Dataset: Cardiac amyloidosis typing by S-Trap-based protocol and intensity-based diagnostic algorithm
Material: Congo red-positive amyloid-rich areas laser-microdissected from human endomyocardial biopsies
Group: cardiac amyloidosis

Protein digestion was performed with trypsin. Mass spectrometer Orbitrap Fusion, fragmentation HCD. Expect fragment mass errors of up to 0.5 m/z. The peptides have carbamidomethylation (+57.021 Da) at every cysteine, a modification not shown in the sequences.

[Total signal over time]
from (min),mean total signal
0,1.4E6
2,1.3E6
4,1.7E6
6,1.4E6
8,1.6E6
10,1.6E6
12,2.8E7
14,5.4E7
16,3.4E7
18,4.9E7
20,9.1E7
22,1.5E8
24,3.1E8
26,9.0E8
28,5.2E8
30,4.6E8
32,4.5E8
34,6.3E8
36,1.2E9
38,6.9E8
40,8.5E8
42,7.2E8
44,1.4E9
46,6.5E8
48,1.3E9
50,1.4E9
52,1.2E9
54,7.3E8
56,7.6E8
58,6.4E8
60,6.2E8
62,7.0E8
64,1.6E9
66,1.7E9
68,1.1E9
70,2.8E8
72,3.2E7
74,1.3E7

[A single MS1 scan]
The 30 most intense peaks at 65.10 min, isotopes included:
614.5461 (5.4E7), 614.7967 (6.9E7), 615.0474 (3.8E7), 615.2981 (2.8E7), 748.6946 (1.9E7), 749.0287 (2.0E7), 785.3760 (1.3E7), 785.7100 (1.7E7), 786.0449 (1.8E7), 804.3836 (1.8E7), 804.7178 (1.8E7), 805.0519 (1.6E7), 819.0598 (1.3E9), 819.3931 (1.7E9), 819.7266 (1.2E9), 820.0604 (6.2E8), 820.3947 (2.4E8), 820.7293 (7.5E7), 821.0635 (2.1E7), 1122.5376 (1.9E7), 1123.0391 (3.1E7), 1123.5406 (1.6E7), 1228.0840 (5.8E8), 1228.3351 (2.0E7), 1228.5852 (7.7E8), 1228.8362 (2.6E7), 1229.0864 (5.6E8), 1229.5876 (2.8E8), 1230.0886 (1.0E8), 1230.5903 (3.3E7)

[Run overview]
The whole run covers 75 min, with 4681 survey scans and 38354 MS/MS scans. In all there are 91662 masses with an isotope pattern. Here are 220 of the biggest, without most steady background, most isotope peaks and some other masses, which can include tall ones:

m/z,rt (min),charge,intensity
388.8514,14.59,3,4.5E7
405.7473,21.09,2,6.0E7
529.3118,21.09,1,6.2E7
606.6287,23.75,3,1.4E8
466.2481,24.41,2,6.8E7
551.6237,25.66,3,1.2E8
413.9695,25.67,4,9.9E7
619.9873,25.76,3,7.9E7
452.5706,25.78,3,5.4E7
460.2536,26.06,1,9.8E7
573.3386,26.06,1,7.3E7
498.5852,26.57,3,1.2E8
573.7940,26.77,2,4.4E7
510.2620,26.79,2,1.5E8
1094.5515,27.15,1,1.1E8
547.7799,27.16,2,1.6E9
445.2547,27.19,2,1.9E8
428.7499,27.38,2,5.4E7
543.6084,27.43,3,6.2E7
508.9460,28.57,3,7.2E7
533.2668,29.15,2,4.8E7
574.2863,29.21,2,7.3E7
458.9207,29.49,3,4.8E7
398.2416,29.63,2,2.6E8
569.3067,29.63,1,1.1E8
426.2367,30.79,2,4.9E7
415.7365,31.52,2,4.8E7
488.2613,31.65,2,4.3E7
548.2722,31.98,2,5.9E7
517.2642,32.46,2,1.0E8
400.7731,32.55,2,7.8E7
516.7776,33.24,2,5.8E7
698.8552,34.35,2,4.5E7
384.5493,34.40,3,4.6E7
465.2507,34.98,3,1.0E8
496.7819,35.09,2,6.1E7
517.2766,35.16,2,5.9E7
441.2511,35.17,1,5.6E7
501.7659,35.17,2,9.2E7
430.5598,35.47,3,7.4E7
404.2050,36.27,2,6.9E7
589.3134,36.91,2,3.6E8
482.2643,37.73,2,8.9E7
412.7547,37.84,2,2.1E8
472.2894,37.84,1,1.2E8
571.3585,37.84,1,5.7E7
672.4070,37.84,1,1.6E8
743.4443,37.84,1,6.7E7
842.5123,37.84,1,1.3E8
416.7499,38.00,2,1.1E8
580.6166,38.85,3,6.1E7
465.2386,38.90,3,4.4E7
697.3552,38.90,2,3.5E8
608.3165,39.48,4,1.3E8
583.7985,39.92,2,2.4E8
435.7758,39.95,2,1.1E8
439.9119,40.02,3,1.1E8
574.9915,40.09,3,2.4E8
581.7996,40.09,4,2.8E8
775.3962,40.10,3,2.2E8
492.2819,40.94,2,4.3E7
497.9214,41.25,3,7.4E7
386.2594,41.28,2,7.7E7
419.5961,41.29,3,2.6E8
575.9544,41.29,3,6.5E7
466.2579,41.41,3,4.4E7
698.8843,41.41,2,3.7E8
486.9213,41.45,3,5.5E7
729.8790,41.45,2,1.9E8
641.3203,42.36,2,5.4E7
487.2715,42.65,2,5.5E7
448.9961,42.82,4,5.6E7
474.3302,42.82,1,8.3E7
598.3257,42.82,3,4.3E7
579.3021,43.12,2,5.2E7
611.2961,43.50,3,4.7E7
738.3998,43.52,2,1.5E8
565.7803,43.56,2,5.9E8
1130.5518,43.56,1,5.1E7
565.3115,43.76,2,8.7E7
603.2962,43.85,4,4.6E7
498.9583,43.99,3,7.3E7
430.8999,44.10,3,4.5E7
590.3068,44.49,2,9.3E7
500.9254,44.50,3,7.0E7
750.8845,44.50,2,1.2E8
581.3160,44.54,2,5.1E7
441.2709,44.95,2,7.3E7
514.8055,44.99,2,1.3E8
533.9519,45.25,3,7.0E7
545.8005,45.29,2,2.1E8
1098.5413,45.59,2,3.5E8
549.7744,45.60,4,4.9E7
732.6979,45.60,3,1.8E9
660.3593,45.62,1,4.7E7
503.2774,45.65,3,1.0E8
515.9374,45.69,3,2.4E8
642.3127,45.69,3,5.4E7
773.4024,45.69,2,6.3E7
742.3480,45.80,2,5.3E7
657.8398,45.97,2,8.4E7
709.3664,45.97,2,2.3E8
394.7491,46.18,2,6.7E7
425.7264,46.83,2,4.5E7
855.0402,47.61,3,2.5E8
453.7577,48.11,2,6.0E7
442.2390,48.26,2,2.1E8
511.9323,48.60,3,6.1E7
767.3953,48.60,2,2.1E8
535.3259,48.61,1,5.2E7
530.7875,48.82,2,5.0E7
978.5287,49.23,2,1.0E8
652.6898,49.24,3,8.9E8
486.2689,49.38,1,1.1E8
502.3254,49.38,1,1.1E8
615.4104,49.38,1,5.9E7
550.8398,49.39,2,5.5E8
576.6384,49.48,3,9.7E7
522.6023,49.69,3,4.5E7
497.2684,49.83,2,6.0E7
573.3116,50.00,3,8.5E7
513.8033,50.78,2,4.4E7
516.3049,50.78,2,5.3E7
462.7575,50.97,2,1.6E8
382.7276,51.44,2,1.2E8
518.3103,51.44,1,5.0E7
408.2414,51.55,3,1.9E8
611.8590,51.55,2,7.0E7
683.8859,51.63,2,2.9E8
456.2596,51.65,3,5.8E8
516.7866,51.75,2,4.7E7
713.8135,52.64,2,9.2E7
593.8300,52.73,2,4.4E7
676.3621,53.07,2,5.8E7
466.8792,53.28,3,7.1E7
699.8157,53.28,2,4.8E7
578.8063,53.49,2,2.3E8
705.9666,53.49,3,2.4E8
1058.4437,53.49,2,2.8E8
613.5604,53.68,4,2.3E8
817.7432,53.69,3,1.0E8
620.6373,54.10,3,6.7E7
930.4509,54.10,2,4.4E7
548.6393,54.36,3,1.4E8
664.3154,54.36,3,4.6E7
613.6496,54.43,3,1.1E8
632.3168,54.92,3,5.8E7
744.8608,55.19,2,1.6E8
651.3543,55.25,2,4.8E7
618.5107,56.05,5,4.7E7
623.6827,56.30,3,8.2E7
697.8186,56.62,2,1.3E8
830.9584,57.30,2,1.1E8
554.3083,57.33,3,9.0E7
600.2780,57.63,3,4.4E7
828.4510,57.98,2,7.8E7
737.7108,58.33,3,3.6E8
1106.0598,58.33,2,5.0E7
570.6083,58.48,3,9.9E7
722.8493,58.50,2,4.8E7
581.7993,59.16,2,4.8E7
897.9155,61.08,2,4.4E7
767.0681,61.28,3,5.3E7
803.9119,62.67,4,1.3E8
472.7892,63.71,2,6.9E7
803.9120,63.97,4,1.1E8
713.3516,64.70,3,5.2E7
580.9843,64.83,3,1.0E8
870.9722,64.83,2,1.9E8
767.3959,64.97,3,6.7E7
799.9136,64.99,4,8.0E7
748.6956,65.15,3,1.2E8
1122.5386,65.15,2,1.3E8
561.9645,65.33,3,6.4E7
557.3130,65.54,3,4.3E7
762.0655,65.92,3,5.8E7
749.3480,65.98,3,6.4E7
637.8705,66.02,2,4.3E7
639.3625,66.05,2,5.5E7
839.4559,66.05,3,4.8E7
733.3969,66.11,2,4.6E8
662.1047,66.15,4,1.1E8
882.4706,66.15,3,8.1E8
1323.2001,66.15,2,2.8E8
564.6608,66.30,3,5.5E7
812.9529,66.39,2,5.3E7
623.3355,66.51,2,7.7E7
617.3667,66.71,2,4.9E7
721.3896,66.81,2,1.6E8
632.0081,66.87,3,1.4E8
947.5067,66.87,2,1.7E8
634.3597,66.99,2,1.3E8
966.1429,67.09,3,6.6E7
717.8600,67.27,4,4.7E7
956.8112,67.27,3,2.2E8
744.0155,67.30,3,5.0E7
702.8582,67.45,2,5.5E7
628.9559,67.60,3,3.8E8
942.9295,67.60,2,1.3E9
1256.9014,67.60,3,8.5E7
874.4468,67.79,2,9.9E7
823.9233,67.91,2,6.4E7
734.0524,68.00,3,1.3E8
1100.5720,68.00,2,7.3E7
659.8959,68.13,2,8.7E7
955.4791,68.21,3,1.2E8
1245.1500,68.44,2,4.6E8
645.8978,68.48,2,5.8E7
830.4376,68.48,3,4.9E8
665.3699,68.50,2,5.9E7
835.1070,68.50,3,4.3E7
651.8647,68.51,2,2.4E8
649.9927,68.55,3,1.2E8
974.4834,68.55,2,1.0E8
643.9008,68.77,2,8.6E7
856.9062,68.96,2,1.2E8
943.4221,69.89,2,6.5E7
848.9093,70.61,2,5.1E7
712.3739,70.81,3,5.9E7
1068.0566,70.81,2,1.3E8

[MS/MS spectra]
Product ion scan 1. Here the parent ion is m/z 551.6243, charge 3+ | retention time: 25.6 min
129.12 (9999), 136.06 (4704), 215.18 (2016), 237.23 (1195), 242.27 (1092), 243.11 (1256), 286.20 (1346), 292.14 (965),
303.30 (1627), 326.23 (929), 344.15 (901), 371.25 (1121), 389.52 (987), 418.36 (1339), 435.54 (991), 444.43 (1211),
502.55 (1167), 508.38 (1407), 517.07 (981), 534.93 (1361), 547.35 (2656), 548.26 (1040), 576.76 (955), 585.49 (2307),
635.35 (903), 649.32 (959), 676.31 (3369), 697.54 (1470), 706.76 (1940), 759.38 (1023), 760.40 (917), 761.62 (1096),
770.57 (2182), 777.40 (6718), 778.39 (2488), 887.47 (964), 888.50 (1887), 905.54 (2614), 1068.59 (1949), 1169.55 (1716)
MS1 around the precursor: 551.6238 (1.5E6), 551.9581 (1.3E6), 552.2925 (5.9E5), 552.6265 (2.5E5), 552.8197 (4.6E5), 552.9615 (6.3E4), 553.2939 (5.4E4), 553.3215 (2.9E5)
Rank 1: IKELTYQTEEDRK 0.99
Ions assigned: 129.12 y1-H2O | 136.06 Imm-Y | 242.27 b2 | 286.20 y2-NH3 | 303.30 y2 | 371.25 b3 | 389.52 y6++ | 418.36 y3 | 444.43 y7-H2O++ | 534.93 y8++ | 547.35 y4 | 548.26 y4 13C | 585.49 y9++ or b5 | 676.31 y5 | 697.54 y11-H2O++ | 706.76 y11++ | 761.62 y12-H2O++ | 770.57 y12++ | 777.40 y6 | 778.39 y6 13C | 887.47 y7-H2O | 888.50 y7-NH3 | 905.54 y7 | 1068.59 y8 | 1169.55 y9

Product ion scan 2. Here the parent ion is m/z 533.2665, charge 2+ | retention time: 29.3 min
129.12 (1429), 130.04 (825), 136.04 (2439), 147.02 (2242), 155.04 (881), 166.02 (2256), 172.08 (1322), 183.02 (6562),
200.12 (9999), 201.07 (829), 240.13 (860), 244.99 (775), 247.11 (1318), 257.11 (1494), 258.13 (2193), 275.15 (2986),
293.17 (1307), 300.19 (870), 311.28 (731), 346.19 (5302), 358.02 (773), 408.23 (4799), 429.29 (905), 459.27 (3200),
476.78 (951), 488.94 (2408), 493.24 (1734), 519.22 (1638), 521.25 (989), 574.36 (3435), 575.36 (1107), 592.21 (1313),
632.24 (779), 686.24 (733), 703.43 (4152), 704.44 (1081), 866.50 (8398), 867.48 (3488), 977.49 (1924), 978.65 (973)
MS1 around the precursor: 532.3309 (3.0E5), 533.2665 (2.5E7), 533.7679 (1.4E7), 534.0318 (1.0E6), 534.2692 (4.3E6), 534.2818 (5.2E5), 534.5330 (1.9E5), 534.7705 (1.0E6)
Rank 1: AQYEDIAQK 0.99
Ions assigned: 129.12 y1-H2O | 136.04 Imm-Y | 147.02 y1 | 172.08 a2 | 183.02 b2-NH3 | 200.12 b2 | 257.11 y2-H2O | 258.13 y2-NH3 | 275.15 y2 | 346.19 y3 | 459.27 y4 | 574.36 y5 | 575.36 y5 13C | 686.24 y6-NH3 | 703.43 y6 | 704.44 y6 13C | 866.50 y7 | 867.48 y7 13C | 977.49 y8-NH3 | 978.65 y8-NH3 13C

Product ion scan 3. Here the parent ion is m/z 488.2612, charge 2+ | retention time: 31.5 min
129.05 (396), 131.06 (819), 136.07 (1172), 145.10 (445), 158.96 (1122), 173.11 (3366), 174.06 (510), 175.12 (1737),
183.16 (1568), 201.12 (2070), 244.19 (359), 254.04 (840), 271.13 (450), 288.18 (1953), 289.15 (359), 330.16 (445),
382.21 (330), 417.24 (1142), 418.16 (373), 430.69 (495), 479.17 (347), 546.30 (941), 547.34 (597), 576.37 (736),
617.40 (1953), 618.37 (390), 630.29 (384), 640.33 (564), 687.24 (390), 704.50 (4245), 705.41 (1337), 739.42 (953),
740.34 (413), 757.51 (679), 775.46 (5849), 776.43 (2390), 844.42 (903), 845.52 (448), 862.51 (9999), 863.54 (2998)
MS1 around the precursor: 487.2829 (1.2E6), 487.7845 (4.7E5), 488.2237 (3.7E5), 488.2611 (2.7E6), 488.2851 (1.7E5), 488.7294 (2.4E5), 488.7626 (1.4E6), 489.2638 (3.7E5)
Rank 1: ISASAEELR 0.99
Ions assigned: 173.11 a2 | 175.12 y1 | 183.16 b2-H2O | 201.12 b2 | 244.19 a3 | 254.04 b3-H2O | 271.13 y2-NH3 | 288.18 y2 | 417.24 y3 | 418.16 y3 13C | 479.17 p-H2O++ | 546.30 y4 | 617.40 y5 | 618.37 y5 13C | 687.24 y6-NH3 | 704.50 y6 | 705.41 y6 13C | 757.51 y7-H2O | 775.46 y7 | 776.43 y7 13C | 844.42 y8-H2O | 845.52 y8-H2O 13C | 862.51 y8 | 863.54 y8 13C

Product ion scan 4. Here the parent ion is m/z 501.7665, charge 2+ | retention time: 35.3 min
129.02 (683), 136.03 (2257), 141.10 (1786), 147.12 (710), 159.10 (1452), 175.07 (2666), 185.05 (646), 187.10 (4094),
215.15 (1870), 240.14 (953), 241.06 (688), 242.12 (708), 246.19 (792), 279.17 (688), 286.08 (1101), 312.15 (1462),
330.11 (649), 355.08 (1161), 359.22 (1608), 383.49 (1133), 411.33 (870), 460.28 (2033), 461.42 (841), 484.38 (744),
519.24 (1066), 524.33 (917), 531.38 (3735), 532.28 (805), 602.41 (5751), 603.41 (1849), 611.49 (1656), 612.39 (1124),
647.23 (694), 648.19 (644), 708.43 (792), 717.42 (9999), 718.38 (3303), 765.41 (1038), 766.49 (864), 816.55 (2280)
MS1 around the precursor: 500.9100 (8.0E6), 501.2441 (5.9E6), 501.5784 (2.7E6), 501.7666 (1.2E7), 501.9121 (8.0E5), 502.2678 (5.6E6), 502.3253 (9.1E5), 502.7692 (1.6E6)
Rank 1: ADVDAATLAR 0.99
Ions assigned: 159.10 a2 | 175.07 y1 | 187.10 b2 | 246.19 y2 | 286.08 b3 | 359.22 y3 or y7++ | 460.28 y4 | 461.42 y4 13C | 531.38 y5 | 532.28 y5 13C | 602.41 y6 | 603.41 y6 13C | 717.42 y7 | 718.38 y7 13C | 816.55 y8

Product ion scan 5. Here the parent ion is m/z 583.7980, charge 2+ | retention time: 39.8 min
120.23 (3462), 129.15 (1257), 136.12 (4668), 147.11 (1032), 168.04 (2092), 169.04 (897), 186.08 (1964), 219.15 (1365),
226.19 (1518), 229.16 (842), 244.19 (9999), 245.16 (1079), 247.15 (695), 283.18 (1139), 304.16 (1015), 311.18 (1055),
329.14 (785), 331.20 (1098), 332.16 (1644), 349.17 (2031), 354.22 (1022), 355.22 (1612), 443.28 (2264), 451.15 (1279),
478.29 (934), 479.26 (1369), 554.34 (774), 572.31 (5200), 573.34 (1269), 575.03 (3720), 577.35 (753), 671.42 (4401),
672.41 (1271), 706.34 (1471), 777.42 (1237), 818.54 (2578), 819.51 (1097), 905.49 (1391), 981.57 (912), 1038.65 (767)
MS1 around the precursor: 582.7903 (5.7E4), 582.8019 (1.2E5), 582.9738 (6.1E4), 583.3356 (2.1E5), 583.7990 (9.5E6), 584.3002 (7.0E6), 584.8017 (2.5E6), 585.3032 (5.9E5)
Rank 1: QGYFVEAQPK 0.99
Ions assigned: 120.23 Imm-F | 129.15 y1-H2O | 136.12 Imm-Y | 147.11 y1 | 168.04 b2-H2O | 186.08 b2 | 226.19 y2-H2O | 244.19 y2 | 331.20 b3-H2O | 332.16 b3-NH3 | 349.17 b3 | 354.22 y3-H2O | 355.22 y3-NH3 | 443.28 y4 | 478.29 b4-H2O | 479.26 b4-NH3 | 554.34 y5-H2O | 572.31 y5 | 573.34 y5 13C | 575.03 p-H2O++ | 577.35 b5-H2O | 671.42 y6 | 672.41 y6 13C | 706.34 b6-H2O | 777.42 b7-H2O | 818.54 y7 | 819.51 y7 13C | 905.49 b8-H2O | 981.57 y8 | 1038.65 y9

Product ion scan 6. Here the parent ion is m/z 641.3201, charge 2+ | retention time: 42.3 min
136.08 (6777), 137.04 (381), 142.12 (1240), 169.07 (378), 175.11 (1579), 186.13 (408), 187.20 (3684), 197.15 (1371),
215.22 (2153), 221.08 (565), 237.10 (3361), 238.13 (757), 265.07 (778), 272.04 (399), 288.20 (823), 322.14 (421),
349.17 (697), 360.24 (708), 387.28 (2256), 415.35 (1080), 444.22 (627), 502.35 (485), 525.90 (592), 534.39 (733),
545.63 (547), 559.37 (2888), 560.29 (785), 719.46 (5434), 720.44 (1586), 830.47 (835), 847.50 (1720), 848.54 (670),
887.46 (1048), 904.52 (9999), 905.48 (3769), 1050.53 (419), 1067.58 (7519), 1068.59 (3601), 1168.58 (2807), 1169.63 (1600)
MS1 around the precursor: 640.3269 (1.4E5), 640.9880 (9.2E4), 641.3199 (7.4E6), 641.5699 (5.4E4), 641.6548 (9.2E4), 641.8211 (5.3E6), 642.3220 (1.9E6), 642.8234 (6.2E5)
Rank 1: ITYGQCGDVLR 0.99
Ions assigned: 136.08 Imm-Y | 175.11 y1 | 187.20 a2 | 197.15 b2-H2O | 215.22 b2 | 288.20 y2 | 387.28 y3 | 415.35 y7-H2O++ | 502.35 y4 | 534.39 y9++ | 559.37 y5 | 560.29 y5 13C | 719.46 y6 | 720.44 y6 13C | 830.47 y7-NH3 | 847.50 y7 | 848.54 y7 13C | 887.46 y8-NH3 | 904.52 y8 | 905.48 y8 13C | 1050.53 y9-NH3 | 1067.58 y9 | 1068.59 y9 13C | 1168.58 y10 | 1169.63 y10 13C

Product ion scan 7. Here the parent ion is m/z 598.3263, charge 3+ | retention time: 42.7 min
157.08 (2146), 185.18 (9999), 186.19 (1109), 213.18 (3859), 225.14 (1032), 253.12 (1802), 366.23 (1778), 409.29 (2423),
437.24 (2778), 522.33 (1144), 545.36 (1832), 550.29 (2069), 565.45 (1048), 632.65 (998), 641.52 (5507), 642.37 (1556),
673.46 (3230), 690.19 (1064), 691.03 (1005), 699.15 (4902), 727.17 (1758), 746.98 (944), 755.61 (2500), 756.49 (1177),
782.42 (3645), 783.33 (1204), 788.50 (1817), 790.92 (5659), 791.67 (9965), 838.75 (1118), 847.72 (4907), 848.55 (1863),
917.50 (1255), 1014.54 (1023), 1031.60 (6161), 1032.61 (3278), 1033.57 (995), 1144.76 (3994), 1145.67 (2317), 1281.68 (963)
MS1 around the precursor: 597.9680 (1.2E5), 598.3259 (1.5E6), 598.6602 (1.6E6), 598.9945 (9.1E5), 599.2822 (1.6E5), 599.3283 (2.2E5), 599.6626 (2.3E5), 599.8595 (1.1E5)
Rank 1: VLAIDHLNEDQLREK 0.99
Ions assigned: 185.18 a2 | 213.18 b2 | 545.36 y4 | 565.45 y14+++ | 641.52 y10++ | 673.46 y5 | 699.15 y11++ | 755.61 y12++ | 788.50 y6 | 790.92 y13++ | 838.75 y14-H2O++ | 847.72 y14++ | 917.50 y7 | 1014.54 y8-NH3 | 1031.60 y8 | 1032.61 y8 13C | 1144.76 y9 | 1145.67 y9 13C | 1281.68 y10

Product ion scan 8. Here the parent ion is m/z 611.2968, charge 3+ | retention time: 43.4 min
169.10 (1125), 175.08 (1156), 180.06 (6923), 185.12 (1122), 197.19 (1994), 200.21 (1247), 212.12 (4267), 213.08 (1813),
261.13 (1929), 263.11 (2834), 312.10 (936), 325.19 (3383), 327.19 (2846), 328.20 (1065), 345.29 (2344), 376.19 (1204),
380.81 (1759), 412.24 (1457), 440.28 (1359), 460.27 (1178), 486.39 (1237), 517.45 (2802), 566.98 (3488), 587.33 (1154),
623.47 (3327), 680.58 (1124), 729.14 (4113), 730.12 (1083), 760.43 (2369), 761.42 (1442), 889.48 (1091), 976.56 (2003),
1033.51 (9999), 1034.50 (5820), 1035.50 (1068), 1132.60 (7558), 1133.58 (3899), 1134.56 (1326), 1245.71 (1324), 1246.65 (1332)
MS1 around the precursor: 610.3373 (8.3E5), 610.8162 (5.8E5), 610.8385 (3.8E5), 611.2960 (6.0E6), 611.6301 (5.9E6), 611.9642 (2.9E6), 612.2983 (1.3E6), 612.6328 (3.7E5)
Rank 1: IM[Oxidation]DPNIVGSEHYDVAR 0.99
Ions assigned: 175.08 y1 | 261.13 b2 | 327.19 y3-H2O | 345.29 y3 | 376.19 b3 | 380.81 y6++ | 460.27 y4 | 486.39 y13+++ | 517.45 y9++ | 566.98 y10++ | 587.33 b5 | 623.47 y5 or y11++ | 680.58 y12++ | 729.14 y13++ | 760.43 y6 | 761.42 y6 13C | 889.48 y7 | 976.56 y8 | 1033.51 y9 | 1034.50 y9 13C | 1132.60 y10 | 1133.58 y10 13C | 1245.71 y11

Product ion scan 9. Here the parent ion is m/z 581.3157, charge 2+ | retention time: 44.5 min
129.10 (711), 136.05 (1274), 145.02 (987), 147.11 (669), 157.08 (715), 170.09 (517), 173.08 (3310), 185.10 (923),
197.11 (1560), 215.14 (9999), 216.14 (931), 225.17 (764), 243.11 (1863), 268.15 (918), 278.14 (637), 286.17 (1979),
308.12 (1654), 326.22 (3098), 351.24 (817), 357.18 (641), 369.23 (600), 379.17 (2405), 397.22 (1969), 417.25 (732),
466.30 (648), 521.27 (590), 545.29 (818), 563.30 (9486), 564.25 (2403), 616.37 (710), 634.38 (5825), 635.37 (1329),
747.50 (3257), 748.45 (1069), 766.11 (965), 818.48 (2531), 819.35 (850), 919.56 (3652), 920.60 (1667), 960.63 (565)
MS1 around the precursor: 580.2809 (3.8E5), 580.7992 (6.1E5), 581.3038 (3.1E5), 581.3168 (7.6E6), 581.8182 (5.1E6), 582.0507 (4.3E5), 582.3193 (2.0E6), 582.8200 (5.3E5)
Rank 1: EITALAPSTMK 0.99
Ions assigned: 129.10 y1-H2O | 147.11 y1 | 215.14 a2 | 225.17 b2-H2O | 243.11 b2 | 278.14 y2 | 326.22 b3-H2O | 379.17 y3 | 397.22 b4-H2O | 466.30 y4 | 545.29 y5-H2O | 563.30 y5 | 564.25 y5 13C | 616.37 y6-H2O | 634.38 y6 | 635.37 y6 13C | 747.50 y7 | 748.45 y7 13C | 818.48 y8 | 819.35 y8 13C | 919.56 y9 | 920.60 y9 13C

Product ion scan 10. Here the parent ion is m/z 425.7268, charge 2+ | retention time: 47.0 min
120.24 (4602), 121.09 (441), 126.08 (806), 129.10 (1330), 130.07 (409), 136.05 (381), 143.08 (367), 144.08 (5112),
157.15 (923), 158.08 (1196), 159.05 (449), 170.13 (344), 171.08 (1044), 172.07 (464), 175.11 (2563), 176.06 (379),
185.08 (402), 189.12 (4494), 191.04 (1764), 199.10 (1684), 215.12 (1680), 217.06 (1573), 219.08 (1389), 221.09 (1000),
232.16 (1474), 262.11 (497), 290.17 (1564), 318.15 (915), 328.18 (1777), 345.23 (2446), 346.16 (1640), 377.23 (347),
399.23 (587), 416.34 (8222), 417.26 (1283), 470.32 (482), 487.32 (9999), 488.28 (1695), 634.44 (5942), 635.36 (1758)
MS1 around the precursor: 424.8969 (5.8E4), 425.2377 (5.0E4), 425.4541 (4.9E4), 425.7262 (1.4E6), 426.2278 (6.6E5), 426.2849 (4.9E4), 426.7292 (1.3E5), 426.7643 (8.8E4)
Rank 1: DTFAALGR 0.99
Ions assigned: 120.24 Imm-F | 157.15 y1-H2O | 158.08 y1-NH3 | 175.11 y1 | 189.12 a2 | 199.10 b2-H2O | 215.12 y2-NH3 | 217.06 b2 | 232.16 y2 | 328.18 y3-NH3 | 345.23 y3 | 399.23 y4-NH3 | 416.34 y4 | 417.26 y4 13C | 470.32 y5-NH3 | 487.32 y5 | 634.44 y6 | 635.36 y6 13C

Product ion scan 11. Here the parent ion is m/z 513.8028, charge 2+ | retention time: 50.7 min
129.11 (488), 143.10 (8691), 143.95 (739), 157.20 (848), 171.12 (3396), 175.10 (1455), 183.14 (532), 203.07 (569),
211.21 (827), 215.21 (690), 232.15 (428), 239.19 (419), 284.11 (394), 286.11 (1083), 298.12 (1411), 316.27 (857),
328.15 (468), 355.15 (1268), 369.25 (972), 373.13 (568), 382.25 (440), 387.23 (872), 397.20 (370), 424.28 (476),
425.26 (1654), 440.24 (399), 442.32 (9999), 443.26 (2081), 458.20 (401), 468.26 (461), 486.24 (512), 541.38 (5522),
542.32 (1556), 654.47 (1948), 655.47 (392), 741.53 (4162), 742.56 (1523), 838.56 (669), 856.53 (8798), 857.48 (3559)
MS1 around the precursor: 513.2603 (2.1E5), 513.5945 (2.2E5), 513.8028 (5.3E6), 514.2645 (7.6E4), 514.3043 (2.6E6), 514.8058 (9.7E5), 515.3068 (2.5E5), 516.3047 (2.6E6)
Rank 1: AVDSLVPIGR 0.99
Ions assigned: 143.10 a2 | 157.20 y1-H2O | 171.12 b2 | 175.10 y1 | 215.21 y2-NH3 | 232.15 y2 | 286.11 b3 | 355.15 b4-H2O | 373.13 b4 | 424.28 y4-H2O | 425.26 y4-NH3 | 442.32 y4 | 443.26 y4 13C | 458.20 a5 | 468.26 b5-H2O | 486.24 b5 | 541.38 y5 | 542.32 y5 13C | 654.47 y6 | 655.47 y6 13C | 741.53 y7 | 742.56 y7 13C | 838.56 y8-H2O | 856.53 y8 | 857.48 y8 13C

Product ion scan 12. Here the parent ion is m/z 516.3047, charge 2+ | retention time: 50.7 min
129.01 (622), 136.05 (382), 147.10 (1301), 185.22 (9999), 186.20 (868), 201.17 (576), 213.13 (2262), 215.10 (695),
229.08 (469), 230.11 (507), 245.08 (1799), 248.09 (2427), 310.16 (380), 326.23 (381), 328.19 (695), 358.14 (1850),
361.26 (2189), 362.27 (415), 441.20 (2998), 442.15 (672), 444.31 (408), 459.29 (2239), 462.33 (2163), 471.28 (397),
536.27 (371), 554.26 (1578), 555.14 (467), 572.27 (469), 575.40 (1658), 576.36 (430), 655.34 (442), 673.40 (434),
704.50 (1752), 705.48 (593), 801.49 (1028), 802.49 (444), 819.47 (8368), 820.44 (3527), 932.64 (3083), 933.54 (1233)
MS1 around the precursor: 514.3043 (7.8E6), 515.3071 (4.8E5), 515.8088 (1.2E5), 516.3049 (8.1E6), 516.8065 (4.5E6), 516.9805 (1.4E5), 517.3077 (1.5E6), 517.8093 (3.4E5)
Rank 1: VLDELTLTK 0.99
Ions assigned: 147.10 y1 | 185.22 a2 | 213.13 b2 | 230.11 y2-H2O | 248.09 y2 | 310.16 b3-H2O | 328.19 b3 | 361.26 y3 | 362.27 y3 13C | 444.31 y4-H2O | 462.33 y4 | 575.40 y5 | 576.36 y5 13C | 704.50 y6 | 705.48 y6 13C | 801.49 y7-H2O | 819.47 y7 | 820.44 y7 13C | 932.64 y8 | 933.54 y8 13C

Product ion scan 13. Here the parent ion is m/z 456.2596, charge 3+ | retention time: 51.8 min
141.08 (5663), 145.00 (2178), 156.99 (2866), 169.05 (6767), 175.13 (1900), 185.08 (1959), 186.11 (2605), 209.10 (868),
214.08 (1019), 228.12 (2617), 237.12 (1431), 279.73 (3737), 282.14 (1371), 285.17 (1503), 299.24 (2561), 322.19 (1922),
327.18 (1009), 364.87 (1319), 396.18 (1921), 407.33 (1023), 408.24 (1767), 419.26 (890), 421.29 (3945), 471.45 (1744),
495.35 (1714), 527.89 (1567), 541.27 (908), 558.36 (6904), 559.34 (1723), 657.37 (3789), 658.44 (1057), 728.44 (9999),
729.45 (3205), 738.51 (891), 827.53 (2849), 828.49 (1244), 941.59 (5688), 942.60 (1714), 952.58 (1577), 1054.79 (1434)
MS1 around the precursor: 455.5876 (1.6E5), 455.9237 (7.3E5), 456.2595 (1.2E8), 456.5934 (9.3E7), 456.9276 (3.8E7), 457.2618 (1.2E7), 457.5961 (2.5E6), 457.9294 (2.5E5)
Rank 1: GSPAINVAVHVFR 0.99
Ions assigned: 145.00 b2 | 175.13 y1 | 279.73 y4++ | 285.17 a4 | 322.19 y2 | 364.87 y6++ | 408.24 b5-H2O | 421.29 y3 | 471.45 y8++ | 527.89 y9++ | 541.27 y4-NH3 | 558.36 y4 | 559.34 y4 13C | 657.37 y5 | 658.44 y5 13C | 728.44 y6 | 729.45 y6 13C | 827.53 y7 | 828.49 y7 13C | 941.59 y8 | 942.60 y8 13C

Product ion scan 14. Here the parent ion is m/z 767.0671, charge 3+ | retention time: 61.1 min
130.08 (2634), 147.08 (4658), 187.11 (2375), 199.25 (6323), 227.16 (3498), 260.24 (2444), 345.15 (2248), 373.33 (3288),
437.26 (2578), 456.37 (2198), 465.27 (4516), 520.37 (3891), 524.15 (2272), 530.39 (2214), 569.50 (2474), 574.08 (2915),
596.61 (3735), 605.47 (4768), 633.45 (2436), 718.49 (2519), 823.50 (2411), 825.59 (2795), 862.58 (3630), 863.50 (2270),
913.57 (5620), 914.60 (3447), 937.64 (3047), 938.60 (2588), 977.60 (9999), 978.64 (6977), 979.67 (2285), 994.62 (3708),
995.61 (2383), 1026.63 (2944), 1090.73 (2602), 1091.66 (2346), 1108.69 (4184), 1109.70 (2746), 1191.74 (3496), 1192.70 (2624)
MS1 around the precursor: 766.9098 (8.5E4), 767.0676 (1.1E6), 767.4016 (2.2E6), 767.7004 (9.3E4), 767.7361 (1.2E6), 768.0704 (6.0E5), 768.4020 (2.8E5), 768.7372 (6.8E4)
Rank 1: IITHPNFNGNTLDNDIM[Oxidation]LIK 0.99
Ions assigned: 147.08 y1 | 199.25 a2 | 227.16 b2 | 260.24 y2 | 373.33 y3 | 465.27 b4 | 520.37 y4 | 596.61 y10++ | 605.47 b11++ | 633.45 y5 | 823.50 b7 | 862.58 y7 | 863.50 y7 13C | 937.64 b8 | 977.60 y8 | 978.64 y8 13C | 994.62 b9 | 995.61 b9 13C | 1090.73 y9 | 1108.69 b10 | 1109.70 b10 13C | 1191.74 y10 | 1192.70 y10 13C

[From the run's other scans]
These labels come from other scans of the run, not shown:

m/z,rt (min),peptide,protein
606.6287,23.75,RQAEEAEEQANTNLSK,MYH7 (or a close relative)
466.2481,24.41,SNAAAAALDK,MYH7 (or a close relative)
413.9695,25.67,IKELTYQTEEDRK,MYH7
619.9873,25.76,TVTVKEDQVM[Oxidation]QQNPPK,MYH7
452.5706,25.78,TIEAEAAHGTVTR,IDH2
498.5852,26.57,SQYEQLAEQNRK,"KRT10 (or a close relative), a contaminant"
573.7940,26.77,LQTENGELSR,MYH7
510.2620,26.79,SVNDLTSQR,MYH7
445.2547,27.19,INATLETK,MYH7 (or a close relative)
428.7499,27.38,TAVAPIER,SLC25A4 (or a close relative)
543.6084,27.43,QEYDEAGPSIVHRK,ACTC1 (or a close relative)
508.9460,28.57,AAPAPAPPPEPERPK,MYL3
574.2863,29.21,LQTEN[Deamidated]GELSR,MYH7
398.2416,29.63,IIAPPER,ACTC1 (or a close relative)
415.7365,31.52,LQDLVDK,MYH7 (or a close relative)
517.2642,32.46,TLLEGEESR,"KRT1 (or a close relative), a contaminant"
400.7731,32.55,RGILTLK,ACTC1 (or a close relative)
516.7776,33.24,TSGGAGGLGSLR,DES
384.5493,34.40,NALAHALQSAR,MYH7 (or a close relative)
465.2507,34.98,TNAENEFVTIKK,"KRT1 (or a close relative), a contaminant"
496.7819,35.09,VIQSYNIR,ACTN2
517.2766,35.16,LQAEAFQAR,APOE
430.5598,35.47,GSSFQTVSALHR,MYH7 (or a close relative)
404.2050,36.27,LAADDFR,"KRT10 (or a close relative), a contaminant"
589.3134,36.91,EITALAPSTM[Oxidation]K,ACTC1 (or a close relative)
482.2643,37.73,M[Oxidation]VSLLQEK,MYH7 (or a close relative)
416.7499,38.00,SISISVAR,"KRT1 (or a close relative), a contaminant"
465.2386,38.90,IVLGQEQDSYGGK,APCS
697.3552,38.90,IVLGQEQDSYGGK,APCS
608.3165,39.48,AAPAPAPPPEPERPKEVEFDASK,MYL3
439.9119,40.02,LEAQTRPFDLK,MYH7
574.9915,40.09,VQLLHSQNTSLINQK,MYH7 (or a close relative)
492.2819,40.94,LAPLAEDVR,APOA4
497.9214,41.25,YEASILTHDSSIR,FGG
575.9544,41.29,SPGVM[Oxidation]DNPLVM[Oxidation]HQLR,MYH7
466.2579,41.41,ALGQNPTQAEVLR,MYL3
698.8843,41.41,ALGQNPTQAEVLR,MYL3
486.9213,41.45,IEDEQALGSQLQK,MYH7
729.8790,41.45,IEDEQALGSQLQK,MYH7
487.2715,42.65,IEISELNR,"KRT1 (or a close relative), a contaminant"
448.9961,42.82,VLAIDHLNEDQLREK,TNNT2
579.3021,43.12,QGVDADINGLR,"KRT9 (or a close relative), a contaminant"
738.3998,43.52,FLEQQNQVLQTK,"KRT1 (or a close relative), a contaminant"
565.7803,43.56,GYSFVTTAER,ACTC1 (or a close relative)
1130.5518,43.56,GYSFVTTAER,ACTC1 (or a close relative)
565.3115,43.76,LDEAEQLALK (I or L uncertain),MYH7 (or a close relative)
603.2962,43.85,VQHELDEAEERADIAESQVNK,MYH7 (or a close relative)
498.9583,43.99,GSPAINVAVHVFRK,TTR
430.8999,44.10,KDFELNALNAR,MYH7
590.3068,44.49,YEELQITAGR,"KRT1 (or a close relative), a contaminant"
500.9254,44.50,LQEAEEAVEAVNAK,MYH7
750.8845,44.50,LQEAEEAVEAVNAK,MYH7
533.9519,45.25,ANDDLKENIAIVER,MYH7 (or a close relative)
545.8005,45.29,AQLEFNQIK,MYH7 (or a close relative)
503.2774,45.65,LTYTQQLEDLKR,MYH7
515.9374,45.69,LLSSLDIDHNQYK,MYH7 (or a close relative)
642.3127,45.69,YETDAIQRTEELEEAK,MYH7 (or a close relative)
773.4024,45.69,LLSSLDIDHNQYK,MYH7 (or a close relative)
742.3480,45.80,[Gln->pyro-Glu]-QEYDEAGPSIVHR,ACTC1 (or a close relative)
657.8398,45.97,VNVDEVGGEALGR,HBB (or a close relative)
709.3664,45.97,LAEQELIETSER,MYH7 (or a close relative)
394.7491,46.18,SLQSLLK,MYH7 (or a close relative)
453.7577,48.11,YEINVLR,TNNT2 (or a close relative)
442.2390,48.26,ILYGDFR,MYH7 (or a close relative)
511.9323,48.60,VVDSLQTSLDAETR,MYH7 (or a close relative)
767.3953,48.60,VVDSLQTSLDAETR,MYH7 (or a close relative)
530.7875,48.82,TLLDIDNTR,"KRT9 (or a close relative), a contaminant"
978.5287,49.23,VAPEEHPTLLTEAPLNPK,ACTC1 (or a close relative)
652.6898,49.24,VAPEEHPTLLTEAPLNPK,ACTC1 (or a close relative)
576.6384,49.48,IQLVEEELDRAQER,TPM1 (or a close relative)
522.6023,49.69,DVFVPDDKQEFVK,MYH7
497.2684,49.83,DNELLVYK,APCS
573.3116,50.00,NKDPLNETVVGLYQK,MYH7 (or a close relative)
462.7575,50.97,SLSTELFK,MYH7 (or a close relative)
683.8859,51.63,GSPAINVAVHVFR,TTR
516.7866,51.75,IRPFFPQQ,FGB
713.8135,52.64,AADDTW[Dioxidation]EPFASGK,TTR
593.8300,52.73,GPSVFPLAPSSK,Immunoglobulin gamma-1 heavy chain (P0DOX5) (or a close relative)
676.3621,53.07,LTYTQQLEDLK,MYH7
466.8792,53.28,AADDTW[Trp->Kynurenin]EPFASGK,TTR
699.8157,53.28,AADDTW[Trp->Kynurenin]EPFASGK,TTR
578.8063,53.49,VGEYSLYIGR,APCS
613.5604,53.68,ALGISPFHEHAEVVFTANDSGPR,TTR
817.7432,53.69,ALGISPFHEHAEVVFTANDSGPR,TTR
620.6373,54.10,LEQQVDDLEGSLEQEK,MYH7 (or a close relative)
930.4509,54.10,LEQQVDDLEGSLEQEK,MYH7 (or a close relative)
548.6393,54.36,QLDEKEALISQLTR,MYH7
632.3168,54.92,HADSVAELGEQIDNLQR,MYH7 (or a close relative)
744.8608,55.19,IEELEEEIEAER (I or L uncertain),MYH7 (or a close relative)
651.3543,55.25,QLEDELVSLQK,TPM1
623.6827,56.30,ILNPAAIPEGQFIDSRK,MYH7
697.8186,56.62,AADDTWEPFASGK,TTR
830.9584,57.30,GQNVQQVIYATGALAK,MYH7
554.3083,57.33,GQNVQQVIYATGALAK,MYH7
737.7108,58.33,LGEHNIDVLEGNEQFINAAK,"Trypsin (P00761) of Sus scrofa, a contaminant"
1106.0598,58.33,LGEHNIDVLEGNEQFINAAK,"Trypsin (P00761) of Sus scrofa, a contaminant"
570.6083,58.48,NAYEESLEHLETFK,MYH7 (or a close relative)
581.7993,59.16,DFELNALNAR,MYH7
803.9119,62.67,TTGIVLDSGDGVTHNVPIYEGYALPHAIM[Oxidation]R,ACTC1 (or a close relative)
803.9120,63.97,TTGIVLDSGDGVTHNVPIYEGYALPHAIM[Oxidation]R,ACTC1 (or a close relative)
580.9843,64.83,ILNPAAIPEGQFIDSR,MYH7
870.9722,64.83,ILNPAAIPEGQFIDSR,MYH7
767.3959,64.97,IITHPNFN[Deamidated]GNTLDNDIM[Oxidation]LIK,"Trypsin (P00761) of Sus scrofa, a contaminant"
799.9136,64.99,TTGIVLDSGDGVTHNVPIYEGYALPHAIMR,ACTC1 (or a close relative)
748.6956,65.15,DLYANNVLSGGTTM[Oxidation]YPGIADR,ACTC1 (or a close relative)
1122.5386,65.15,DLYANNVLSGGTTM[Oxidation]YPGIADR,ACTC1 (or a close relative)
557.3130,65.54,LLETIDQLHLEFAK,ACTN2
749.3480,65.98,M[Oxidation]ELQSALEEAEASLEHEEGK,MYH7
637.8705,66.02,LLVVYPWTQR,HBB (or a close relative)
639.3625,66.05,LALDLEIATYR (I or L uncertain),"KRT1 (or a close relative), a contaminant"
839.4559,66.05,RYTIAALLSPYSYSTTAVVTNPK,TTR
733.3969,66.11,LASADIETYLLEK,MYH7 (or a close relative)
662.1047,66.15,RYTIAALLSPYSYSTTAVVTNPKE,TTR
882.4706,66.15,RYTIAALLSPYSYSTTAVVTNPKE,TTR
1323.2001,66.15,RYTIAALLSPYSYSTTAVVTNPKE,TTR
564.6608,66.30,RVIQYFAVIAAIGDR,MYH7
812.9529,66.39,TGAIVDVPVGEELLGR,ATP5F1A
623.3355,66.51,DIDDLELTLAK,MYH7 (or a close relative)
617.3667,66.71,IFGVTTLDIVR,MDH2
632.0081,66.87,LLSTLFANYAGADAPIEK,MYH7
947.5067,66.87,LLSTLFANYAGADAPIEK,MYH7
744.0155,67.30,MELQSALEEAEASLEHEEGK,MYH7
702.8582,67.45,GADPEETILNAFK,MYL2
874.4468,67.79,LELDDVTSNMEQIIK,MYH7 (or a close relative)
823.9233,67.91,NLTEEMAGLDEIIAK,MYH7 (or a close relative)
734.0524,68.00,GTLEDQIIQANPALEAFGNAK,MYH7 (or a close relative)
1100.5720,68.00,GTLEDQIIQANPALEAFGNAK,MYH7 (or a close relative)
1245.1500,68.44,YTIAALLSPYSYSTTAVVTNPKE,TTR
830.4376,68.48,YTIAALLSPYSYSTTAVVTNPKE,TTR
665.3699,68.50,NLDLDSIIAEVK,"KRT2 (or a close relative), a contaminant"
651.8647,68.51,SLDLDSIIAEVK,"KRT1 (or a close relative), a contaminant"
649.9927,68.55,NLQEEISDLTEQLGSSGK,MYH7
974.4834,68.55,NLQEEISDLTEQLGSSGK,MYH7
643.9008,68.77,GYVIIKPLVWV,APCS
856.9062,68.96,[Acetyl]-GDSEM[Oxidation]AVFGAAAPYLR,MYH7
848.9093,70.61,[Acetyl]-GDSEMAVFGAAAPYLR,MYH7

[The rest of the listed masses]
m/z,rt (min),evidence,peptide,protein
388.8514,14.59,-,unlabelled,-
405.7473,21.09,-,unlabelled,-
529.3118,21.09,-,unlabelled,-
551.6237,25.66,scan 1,IKELTYQTEEDRK,MYH7
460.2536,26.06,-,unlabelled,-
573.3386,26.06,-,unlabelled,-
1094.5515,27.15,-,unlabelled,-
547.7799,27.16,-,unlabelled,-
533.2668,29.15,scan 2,AQYEDIAQK,"KRT1 (or a close relative), a contaminant"
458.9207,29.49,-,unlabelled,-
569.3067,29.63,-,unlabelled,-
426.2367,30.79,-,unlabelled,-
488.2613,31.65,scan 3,ISASAEELR,APOA4
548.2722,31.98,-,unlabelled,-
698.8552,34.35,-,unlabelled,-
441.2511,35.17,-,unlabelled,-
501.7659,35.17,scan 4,ADVDAATLAR,DES
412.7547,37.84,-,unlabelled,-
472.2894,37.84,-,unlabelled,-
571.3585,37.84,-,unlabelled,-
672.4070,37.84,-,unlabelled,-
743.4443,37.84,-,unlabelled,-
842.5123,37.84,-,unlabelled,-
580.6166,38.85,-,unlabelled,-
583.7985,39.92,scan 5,QGYFVEAQPK,APCS
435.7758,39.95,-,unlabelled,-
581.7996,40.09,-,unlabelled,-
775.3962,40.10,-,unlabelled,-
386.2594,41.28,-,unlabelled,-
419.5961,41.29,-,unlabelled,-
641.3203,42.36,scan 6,ITYGQCGDVLR,MYL3 (or a close relative)
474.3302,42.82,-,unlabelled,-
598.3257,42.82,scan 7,VLAIDHLNEDQLREK,TNNT2
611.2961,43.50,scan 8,IM[Oxidation]DPNIVGSEHYDVAR,ATP5F1B
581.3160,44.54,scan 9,EITALAPSTMK,ACTC1 (or a close relative)
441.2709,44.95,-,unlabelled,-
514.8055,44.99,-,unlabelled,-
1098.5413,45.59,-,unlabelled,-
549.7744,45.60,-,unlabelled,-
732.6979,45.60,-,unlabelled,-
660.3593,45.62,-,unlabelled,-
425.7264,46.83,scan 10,DTFAALGR,MYL2 (or a close relative)
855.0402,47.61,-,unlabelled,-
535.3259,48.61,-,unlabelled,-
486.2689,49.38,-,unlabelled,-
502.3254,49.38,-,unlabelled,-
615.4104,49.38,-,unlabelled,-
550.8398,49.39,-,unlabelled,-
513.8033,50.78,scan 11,AVDSLVPIGR,ATP5F1A
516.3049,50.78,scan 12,VLDELTLTK,"KRT10 (or a close relative), a contaminant"
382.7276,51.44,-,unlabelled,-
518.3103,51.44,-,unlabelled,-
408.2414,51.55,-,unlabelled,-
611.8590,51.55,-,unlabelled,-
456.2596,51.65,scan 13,GSPAINVAVHVFR,TTR
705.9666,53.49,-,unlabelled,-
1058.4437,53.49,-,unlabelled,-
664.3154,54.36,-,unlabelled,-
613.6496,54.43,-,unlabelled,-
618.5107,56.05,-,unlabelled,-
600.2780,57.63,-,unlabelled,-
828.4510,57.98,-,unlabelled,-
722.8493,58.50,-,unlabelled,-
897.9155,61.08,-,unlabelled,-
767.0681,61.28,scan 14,IITHPNFNGNTLDNDIM[Oxidation]LIK,"Trypsin (P00761) of Sus scrofa, a contaminant"
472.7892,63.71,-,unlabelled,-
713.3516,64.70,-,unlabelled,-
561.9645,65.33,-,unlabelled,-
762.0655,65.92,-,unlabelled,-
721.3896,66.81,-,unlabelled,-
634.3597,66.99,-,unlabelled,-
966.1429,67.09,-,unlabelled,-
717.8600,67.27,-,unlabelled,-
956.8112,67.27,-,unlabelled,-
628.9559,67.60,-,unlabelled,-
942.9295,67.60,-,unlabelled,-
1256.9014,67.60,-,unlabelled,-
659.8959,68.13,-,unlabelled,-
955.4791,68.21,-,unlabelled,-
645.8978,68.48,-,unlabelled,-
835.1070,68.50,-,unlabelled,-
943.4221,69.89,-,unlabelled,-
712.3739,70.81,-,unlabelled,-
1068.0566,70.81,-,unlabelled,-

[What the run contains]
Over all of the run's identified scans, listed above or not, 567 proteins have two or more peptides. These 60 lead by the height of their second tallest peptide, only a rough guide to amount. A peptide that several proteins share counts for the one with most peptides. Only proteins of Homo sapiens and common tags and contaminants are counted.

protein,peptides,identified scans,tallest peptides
"Transthyretin (TTR, P02766)",33,380,1.4E9 8.1E8 5.8E8
"Actin, alpha cardiac muscle 1 (ACTC1, P68032) (or a close relative)",43,348,8.9E8 5.9E8 5.4E8
"Trypsin (P00761, Sus scrofa), a common contaminant",5,58,1.6E9 3.6E8 3.3E8
"Myosin-7 (MYH7, P12883)",272,1488,4.6E8 2.4E8 2.4E8
"Serum amyloid P-component (APCS, P02743)",13,53,3.5E8 2.4E8 2.3E8
"Keratin, type II cytoskeletal 1 (KRT1, P04264), a common contaminant",55,134,2.4E8 1.5E8 1.2E8
"Myosin light chain 3 (MYL3, P08590)",23,77,3.7E8 1.3E8 7.2E7
"Keratin, type I cytoskeletal 10 (KRT10, P13645), a common contaminant",38,109,1.2E8 6.9E7 6.2E7
"Desmin (DES, P17661)",45,122,9.2E7 5.8E7 4.0E7
"Troponin T, cardiac muscle (TNNT2, P45379)",23,62,6.0E7 5.6E7 3.7E7
"ADP/ATP translocase 1 (SLC25A4, P12235)",20,42,6.0E7 5.4E7 4.1E7
"ATP synthase F(1) complex subunit alpha, mitochondrial (ATP5F1A, P25705)",31,96,5.4E7 5.3E7 4.4E7
"Keratin, type I cytoskeletal 9 (KRT9, P35527), a common contaminant",40,125,5.5E7 5.2E7 5.0E7
"Tropomyosin alpha-1 chain (TPM1, P09493)",46,147,9.7E7 4.8E7 4.0E7
"ATP synthase F(1) complex subunit beta, mitochondrial (ATP5F1B, P06576)",28,127,4.9E7 4.7E7 4.4E7
"Myosin regulatory light chain 2, ventricular/cardiac muscle isoform (MYL2, P10916)",27,107,5.5E7 4.5E7 3.1E7
"Alpha-actinin-2 (ACTN2, P35609)",62,180,6.1E7 4.3E7 4.2E7
"Apolipoprotein A-IV (APOA4, P06727)",35,84,4.3E7 4.3E7 3.9E7
"Hemoglobin subunit beta (HBB, P68871)",12,39,8.4E7 4.3E7 2.7E7
"Creatine kinase M-type (CKM, P06732)",21,55,4.2E7 4.0E7 3.3E7
"Creatine kinase S-type, mitochondrial (CKMT2, P17540)",18,54,4.2E7 4.0E7 2.6E7
"Fibrinogen alpha chain (FGA, P02671)",34,136,4.2E7 3.6E7 3.6E7
"Troponin I, cardiac muscle (TNNI3, P19429)",17,53,3.8E7 3.6E7 2.9E7
Immunoglobulin gamma-1 heavy chain (P0DOX5) (or a close relative),12,34,4.4E7 3.6E7 3.2E7
"Fibrinogen gamma chain (FGG, P02679)",28,86,7.4E7 3.5E7 2.7E7
"Apolipoprotein E (APOE, P02649)",21,50,5.9E7 3.0E7 1.9E7
"Malate dehydrogenase, mitochondrial (MDH2, P40926)",15,35,4.9E7 3.0E7 1.7E7
"Fibrinogen beta chain (FGB, P02675)",34,107,4.7E7 2.9E7 2.7E7
"Keratin, type II cytoskeletal 2 epidermal (KRT2, P35908), a common contaminant",38,70,5.9E7 2.9E7 2.7E7
"Hemoglobin subunit alpha (HBA1, P69905)",9,37,5.6E7 2.8E7 2.0E7
"Vitronectin (VTN, P04004)",13,47,4.1E7 2.7E7 2.3E7
"Myosin-binding protein C, cardiac-type (MYBPC3, Q14896)",67,143,2.2E7 2.2E7 2.2E7
"Isocitrate dehydrogenase [NADP], mitochondrial (IDH2, P48735)",25,56,5.4E7 2.0E7 1.9E7
"Albumin (ALB, P02768)",42,67,2.3E7 1.9E7 1.9E7
"Complement C3 (C3, P01024)",46,79,2.0E7 1.8E7 1.4E7
"Clusterin (CLU, P10909)",14,27,3.0E7 1.7E7 1.3E7
"Isoform C of Fibulin-1 (FBLN1, P23142-4)",6,19,3.4E7 1.7E7 1.0E7
"Cytochrome c oxidase subunit 2 (MT-CO2, P00403)",5,16,1.9E7 1.6E7 9.8E6
"Cytochrome c oxidase subunit 4 isoform 1, mitochondrial (COX4I1, P13073)",8,10,1.7E7 1.6E7 2.1E6
"Collagen alpha-3(VI) chain (COL6A3, P12111)",89,144,2.6E7 1.5E7 1.3E7
"Solute carrier family 25 member 3 (SLC25A3, Q00325)",14,27,2.4E7 1.5E7 9.4E6
"Collagen alpha-1(VI) chain (COL6A1, P12109)",22,42,2.0E7 1.4E7 1.1E7
"ATP synthase peripheral stalk subunit OSCP, mitochondrial (ATP5PO, P48047)",11,23,1.7E7 1.4E7 1.1E7
"Aconitate hydratase, mitochondrial (ACO2, Q99798)",36,68,3.5E7 1.3E7 9.7E6
"Alpha-crystallin B chain (CRYAB, P02511)",17,47,1.7E7 1.3E7 9.3E6
"Aspartate aminotransferase, mitochondrial (GOT2, P00505)",15,28,1.8E7 1.3E7 1.2E7
"ATP synthase F(1) complex subunit gamma, mitochondrial (ATP5F1C, P36542)",10,15,2.3E7 1.3E7 8.2E6
"Cytochrome b-c1 complex subunit 2, mitochondrial (UQCRC2, P22695)",17,36,1.2E7 1.2E7 6.3E6
"Heat shock protein beta-1 (HSPB1, P04792)",18,27,1.9E7 1.1E7 9.8E6
"Citrate synthase, mitochondrial (CS, O75390)",13,20,1.5E7 1.1E7 5.7E6
"LIM domain-binding protein 3 (LDB3, O75112)",25,60,1.3E7 1.0E7 1.0E7
"Glyceraldehyde-3-phosphate dehydrogenase (GAPDH, P04406)",18,47,1.2E7 1.0E7 8.9E6
"Myozenin-2 (MYOZ2, Q9NPC6)",15,28,1.6E7 1.0E7 8.0E6
"2,4-dienoyl-CoA reductase [(3E)-enoyl-CoA-producing], mitochondrial (DECR1, Q16698)",12,24,1.2E7 9.9E6 8.9E6
"L-lactate dehydrogenase B chain (LDHB, P07195)",14,22,2.1E7 9.7E6 8.5E6
"Myomesin-1 (MYOM1, P52179)",51,78,1.2E7 9.4E6 6.7E6
"Acetyl-CoA acetyltransferase, mitochondrial (ACAT1, P24752)",18,34,1.2E7 9.4E6 9.1E6
"Cytochrome c (CYCS, P99999)",9,16,1.3E7 9.2E6 4.2E6
"Trifunctional enzyme subunit alpha, mitochondrial (HADHA, P40939)",30,45,9.8E6 8.9E6 6.1E6
"Cytochrome b-c1 complex subunit 1, mitochondrial (UQCRC1, P31930)",16,26,1.8E7 8.9E6 8.2E6

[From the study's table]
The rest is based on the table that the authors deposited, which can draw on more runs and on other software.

**Proteins in laser-microdissected amyloid deposits from human endomyocardial biopsies [1-221 of 442]**

Endomyocardial biopsies from patients with a clinical diagnosis of cardiac amyloidosis were stained with Congo red. The fluorescent amyloid-rich areas were cut out by laser-capture microdissection and analysed by label-free mass spectrometry. These patients had inconclusive immunohistochemistry or an atypical presentation. Amyloid typing relies on finding the precursor protein in the deposits, such as transthyretin in ATTR disease or immunoglobulin light chains in AL disease, alongside proteins that accompany all amyloid fibrils.

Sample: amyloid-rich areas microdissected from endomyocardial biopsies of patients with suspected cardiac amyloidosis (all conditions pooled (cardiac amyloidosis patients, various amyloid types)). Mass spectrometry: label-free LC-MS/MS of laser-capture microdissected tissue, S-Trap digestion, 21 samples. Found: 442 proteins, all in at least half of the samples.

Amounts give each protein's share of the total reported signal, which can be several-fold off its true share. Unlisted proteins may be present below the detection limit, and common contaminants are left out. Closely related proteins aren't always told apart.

symbol	abundance (%)	detected in
TTR	11	21/21
APCS	8.9	21/21
MYH7	7.6	21/21
MYL3	5.7	21/21
DES	3.1	21/21
ACTC1	2	16/21
TPM1	1.7	21/21
ATP5F1B	1.6	21/21
MYL2	1.5	21/21
ATP5F1A	1.5	21/21
VTN	1.5	21/21
APOA4	1.4	21/21
ACTN2	1.3	21/21
SLC25A4	1.2	20/21
HBB	1.2	21/21
ACTA1	1.2	21/21
APOE	1.2	21/21
MB	1.1	21/21
MYBPC3	0.99	21/21
CLU	0.96	21/21
ALB	0.95	21/21
CKMT2	0.87	21/21
TNNI3	0.81	21/21
CKM	0.76	21/21
GAPDH	0.75	21/21
TNNT2	0.72	20/21
HBA1	0.7	21/21
COL6A3	0.6	21/21
HSPB1	0.57	21/21
LDB3	0.54	21/21
ACTB	0.52	21/21
COL6A1	0.51	21/21
GOT2	0.51	21/21
ACO2	0.51	21/21
P0DOX5	0.5	21/21
MDH2	0.5	21/21
C3	0.48	19/21
RPS27A	0.45	21/21
MT-CO2	0.44	20/21
CRYAB	0.44	21/21
FABP3	0.4	21/21
CS	0.39	20/21
ATP5PO	0.38	20/21
TTN	0.38	21/21
IDH2	0.35	21/21
SLC25A3	0.35	21/21
COL6A2	0.34	21/21
FLNC	0.33	21/21
ALDOA	0.33	21/21
MDH1	0.32	21/21
FHL1	0.32	19/21
TNNC1	0.32	20/21
MYOZ2	0.31	21/21
MYL4	0.3	19/21
SORBS2	0.29	21/21
CSRP3	0.28	21/21
C9	0.27	19/21
DECR1	0.27	20/21
UQCRC2	0.26	20/21
VDAC2	0.26	21/21
CYCS	0.25	21/21
ATP5F1C	0.25	21/21
VIM	0.25	21/21
MYH6	0.25	19/21
H2BC12	0.25	18/21
UQCRC1	0.24	20/21
COL1A1	0.24	21/21
ACTN1	0.24	20/21
ACAT1	0.24	21/21
LDHB	0.23	21/21
DLD	0.22	21/21
TPM3	0.22	16/21
PKM	0.22	21/21
MYOM1	0.22	21/21
H4C1	0.22	20/21
MYOM2	0.21	21/21
COX4I1	0.21	17/21
COL1A2	0.2	21/21
ACADVL	0.2	21/21
VDAC1	0.19	21/21
HSPA8	0.18	21/21
DSP	0.18	21/21
GSN	0.18	21/21
SERPINE2	0.17	16/21
COX6C	0.17	19/21
HADHA	0.17	20/21
CASQ2	0.17	20/21
NNT	0.17	21/21
FGG	0.17	20/21
ATP2A2	0.17	20/21
LYZ	0.16	18/21
HSPA1B	0.16	21/21
TIMP3	0.16	19/21
HADHB	0.16	21/21
HSPG2	0.16	21/21
NDUFS1	0.16	20/21
CTSD	0.16	21/21
MYH1	0.16	18/21
HADH	0.16	19/21
ATP5MF	0.15	16/21
IGKC	0.15	17/21
TGM2	0.15	20/21
MGST3	0.14	20/21
AMBP	0.14	20/21
PGK1	0.14	21/21
FH	0.14	21/21
JUP	0.14	21/21
ETFB	0.13	21/21
EEF1A2	0.13	19/21
VCL	0.13	21/21
SRPX	0.13	16/21
FBLN1	0.13	13/21
H2AC4	0.13	13/21
ENSEMBL:ENSBTAP00000016242	0.13	19/21
COL4A2	0.13	20/21
FHL2	0.13	17/21
ACADM	0.13	21/21
PRDX3	0.13	19/21
TUBB4B	0.13	20/21
ECH1	0.12	20/21
COL3A1	0.12	16/21
DCN	0.12	17/21
SOD2	0.12	17/21
CRIP2	0.12	20/21
ENO1	0.12	21/21
ETFA	0.12	18/21
ANXA2	0.11	21/21
H3C1	0.11	16/21
ACAA2	0.11	20/21
DLST	0.11	19/21
ALDOC	0.11	20/21
PDHB	0.11	21/21
PDLIM5	0.11	21/21
FGA	0.11	20/21
VDAC3	0.11	19/21
AK1	0.11	20/21
HSPA9	0.11	21/21
NIPSNAP2	0.1	19/21
TUFM	0.1	19/21
SERPINA1	0.1	19/21
FGB	0.1	20/21
LMNA	0.099	21/21
NEBL	0.099	20/21
FBN1	0.099	21/21
CAVIN1	0.099	19/21
NDUFA4	0.099	18/21
SLC25A11	0.098	19/21
S100A9	0.095	18/21
PEBP1	0.095	20/21
GOT1	0.094	19/21
CILP	0.094	18/21
ATP5PD	0.093	19/21
PRDX2	0.092	20/21
POSTN	0.089	19/21
ALDH2	0.087	21/21
ATP5PB	0.085	18/21
F9	0.085	18/21
TPI1	0.084	21/21
HSPD1	0.083	20/21
PCOLCE2	0.083	15/21
HSPA5	0.083	21/21
SYNPO2L	0.083	20/21
COX5A	0.08	19/21
AIFM1	0.079	19/21
PKP2	0.079	20/21
LAMA5	0.077	19/21
PDLIM1	0.076	21/21
SDHA	0.075	17/21
PYGB	0.075	17/21
LAMC1	0.075	20/21
COX7A1	0.075	15/21
ATP5MG	0.075	17/21
CYB5R3	0.074	19/21
OGDH	0.074	18/21
PDHA1	0.071	16/21
MYOM3	0.071	21/21
PRDX1	0.07	20/21
SDHB	0.07	16/21
CYC1	0.069	16/21
COL4A1	0.069	20/21
ECHS1	0.069	17/21
HK1	0.069	19/21
H1-3	0.068	18/21
PPIA	0.068	18/21
PHB2	0.068	16/21
OXCT1	0.067	16/21
NDUFA10	0.066	17/21
NDUFV2	0.065	19/21
NDUFA6	0.065	17/21
ATP5ME	0.063	16/21
CKB	0.063	18/21
ANXA6	0.063	19/21
COX5B	0.063	16/21
UQCRFS1	0.062	13/21
NDUFS3	0.062	15/21
SLC25A12	0.061	19/21
FN1	0.061	19/21
NDUFA13	0.061	16/21
SRL	0.06	17/21
IGHA1	0.06	20/21
TUBA4A	0.059	17/21
DLAT	0.058	16/21
BGN	0.058	19/21
IMMT	0.057	18/21
CFHR1	0.057	14/21
GPI	0.057	19/21
CHCHD3	0.056	20/21
ENO3	0.056	16/21
TUBB	0.056	17/21
GATD3B	0.056	13/21
LAMB2	0.055	19/21
UQCRB	0.054	15/21
AHNAK	0.054	21/21
PHB1	0.052	19/21
PRELP	0.052	18/21
THBS4	0.052	17/21
NDUFV1	0.051	18/21
PLEC	0.05	21/21
HSP90AB1	0.049	19/21
NID1	0.048	19/21
MAOB	0.048	17/21

Transthyretin and serum amyloid P component lead the list, followed among others by vitronectin, apolipoproteins A-IV and E, and clusterin, which make up the recognised amyloid signature that co-deposits with fibrils of any type. Because patients with different amyloid types are combined here, the prominence of transthyretin partly reflects how many cases were ATTR. Sarcomeric, mitochondrial and blood proteins such as myosin-7, ATP synthase subunits, hemoglobin and albumin come from cardiomyocytes and blood caught within the microdissected areas. Values are each protein's share of the summed intensity, not absolute amounts.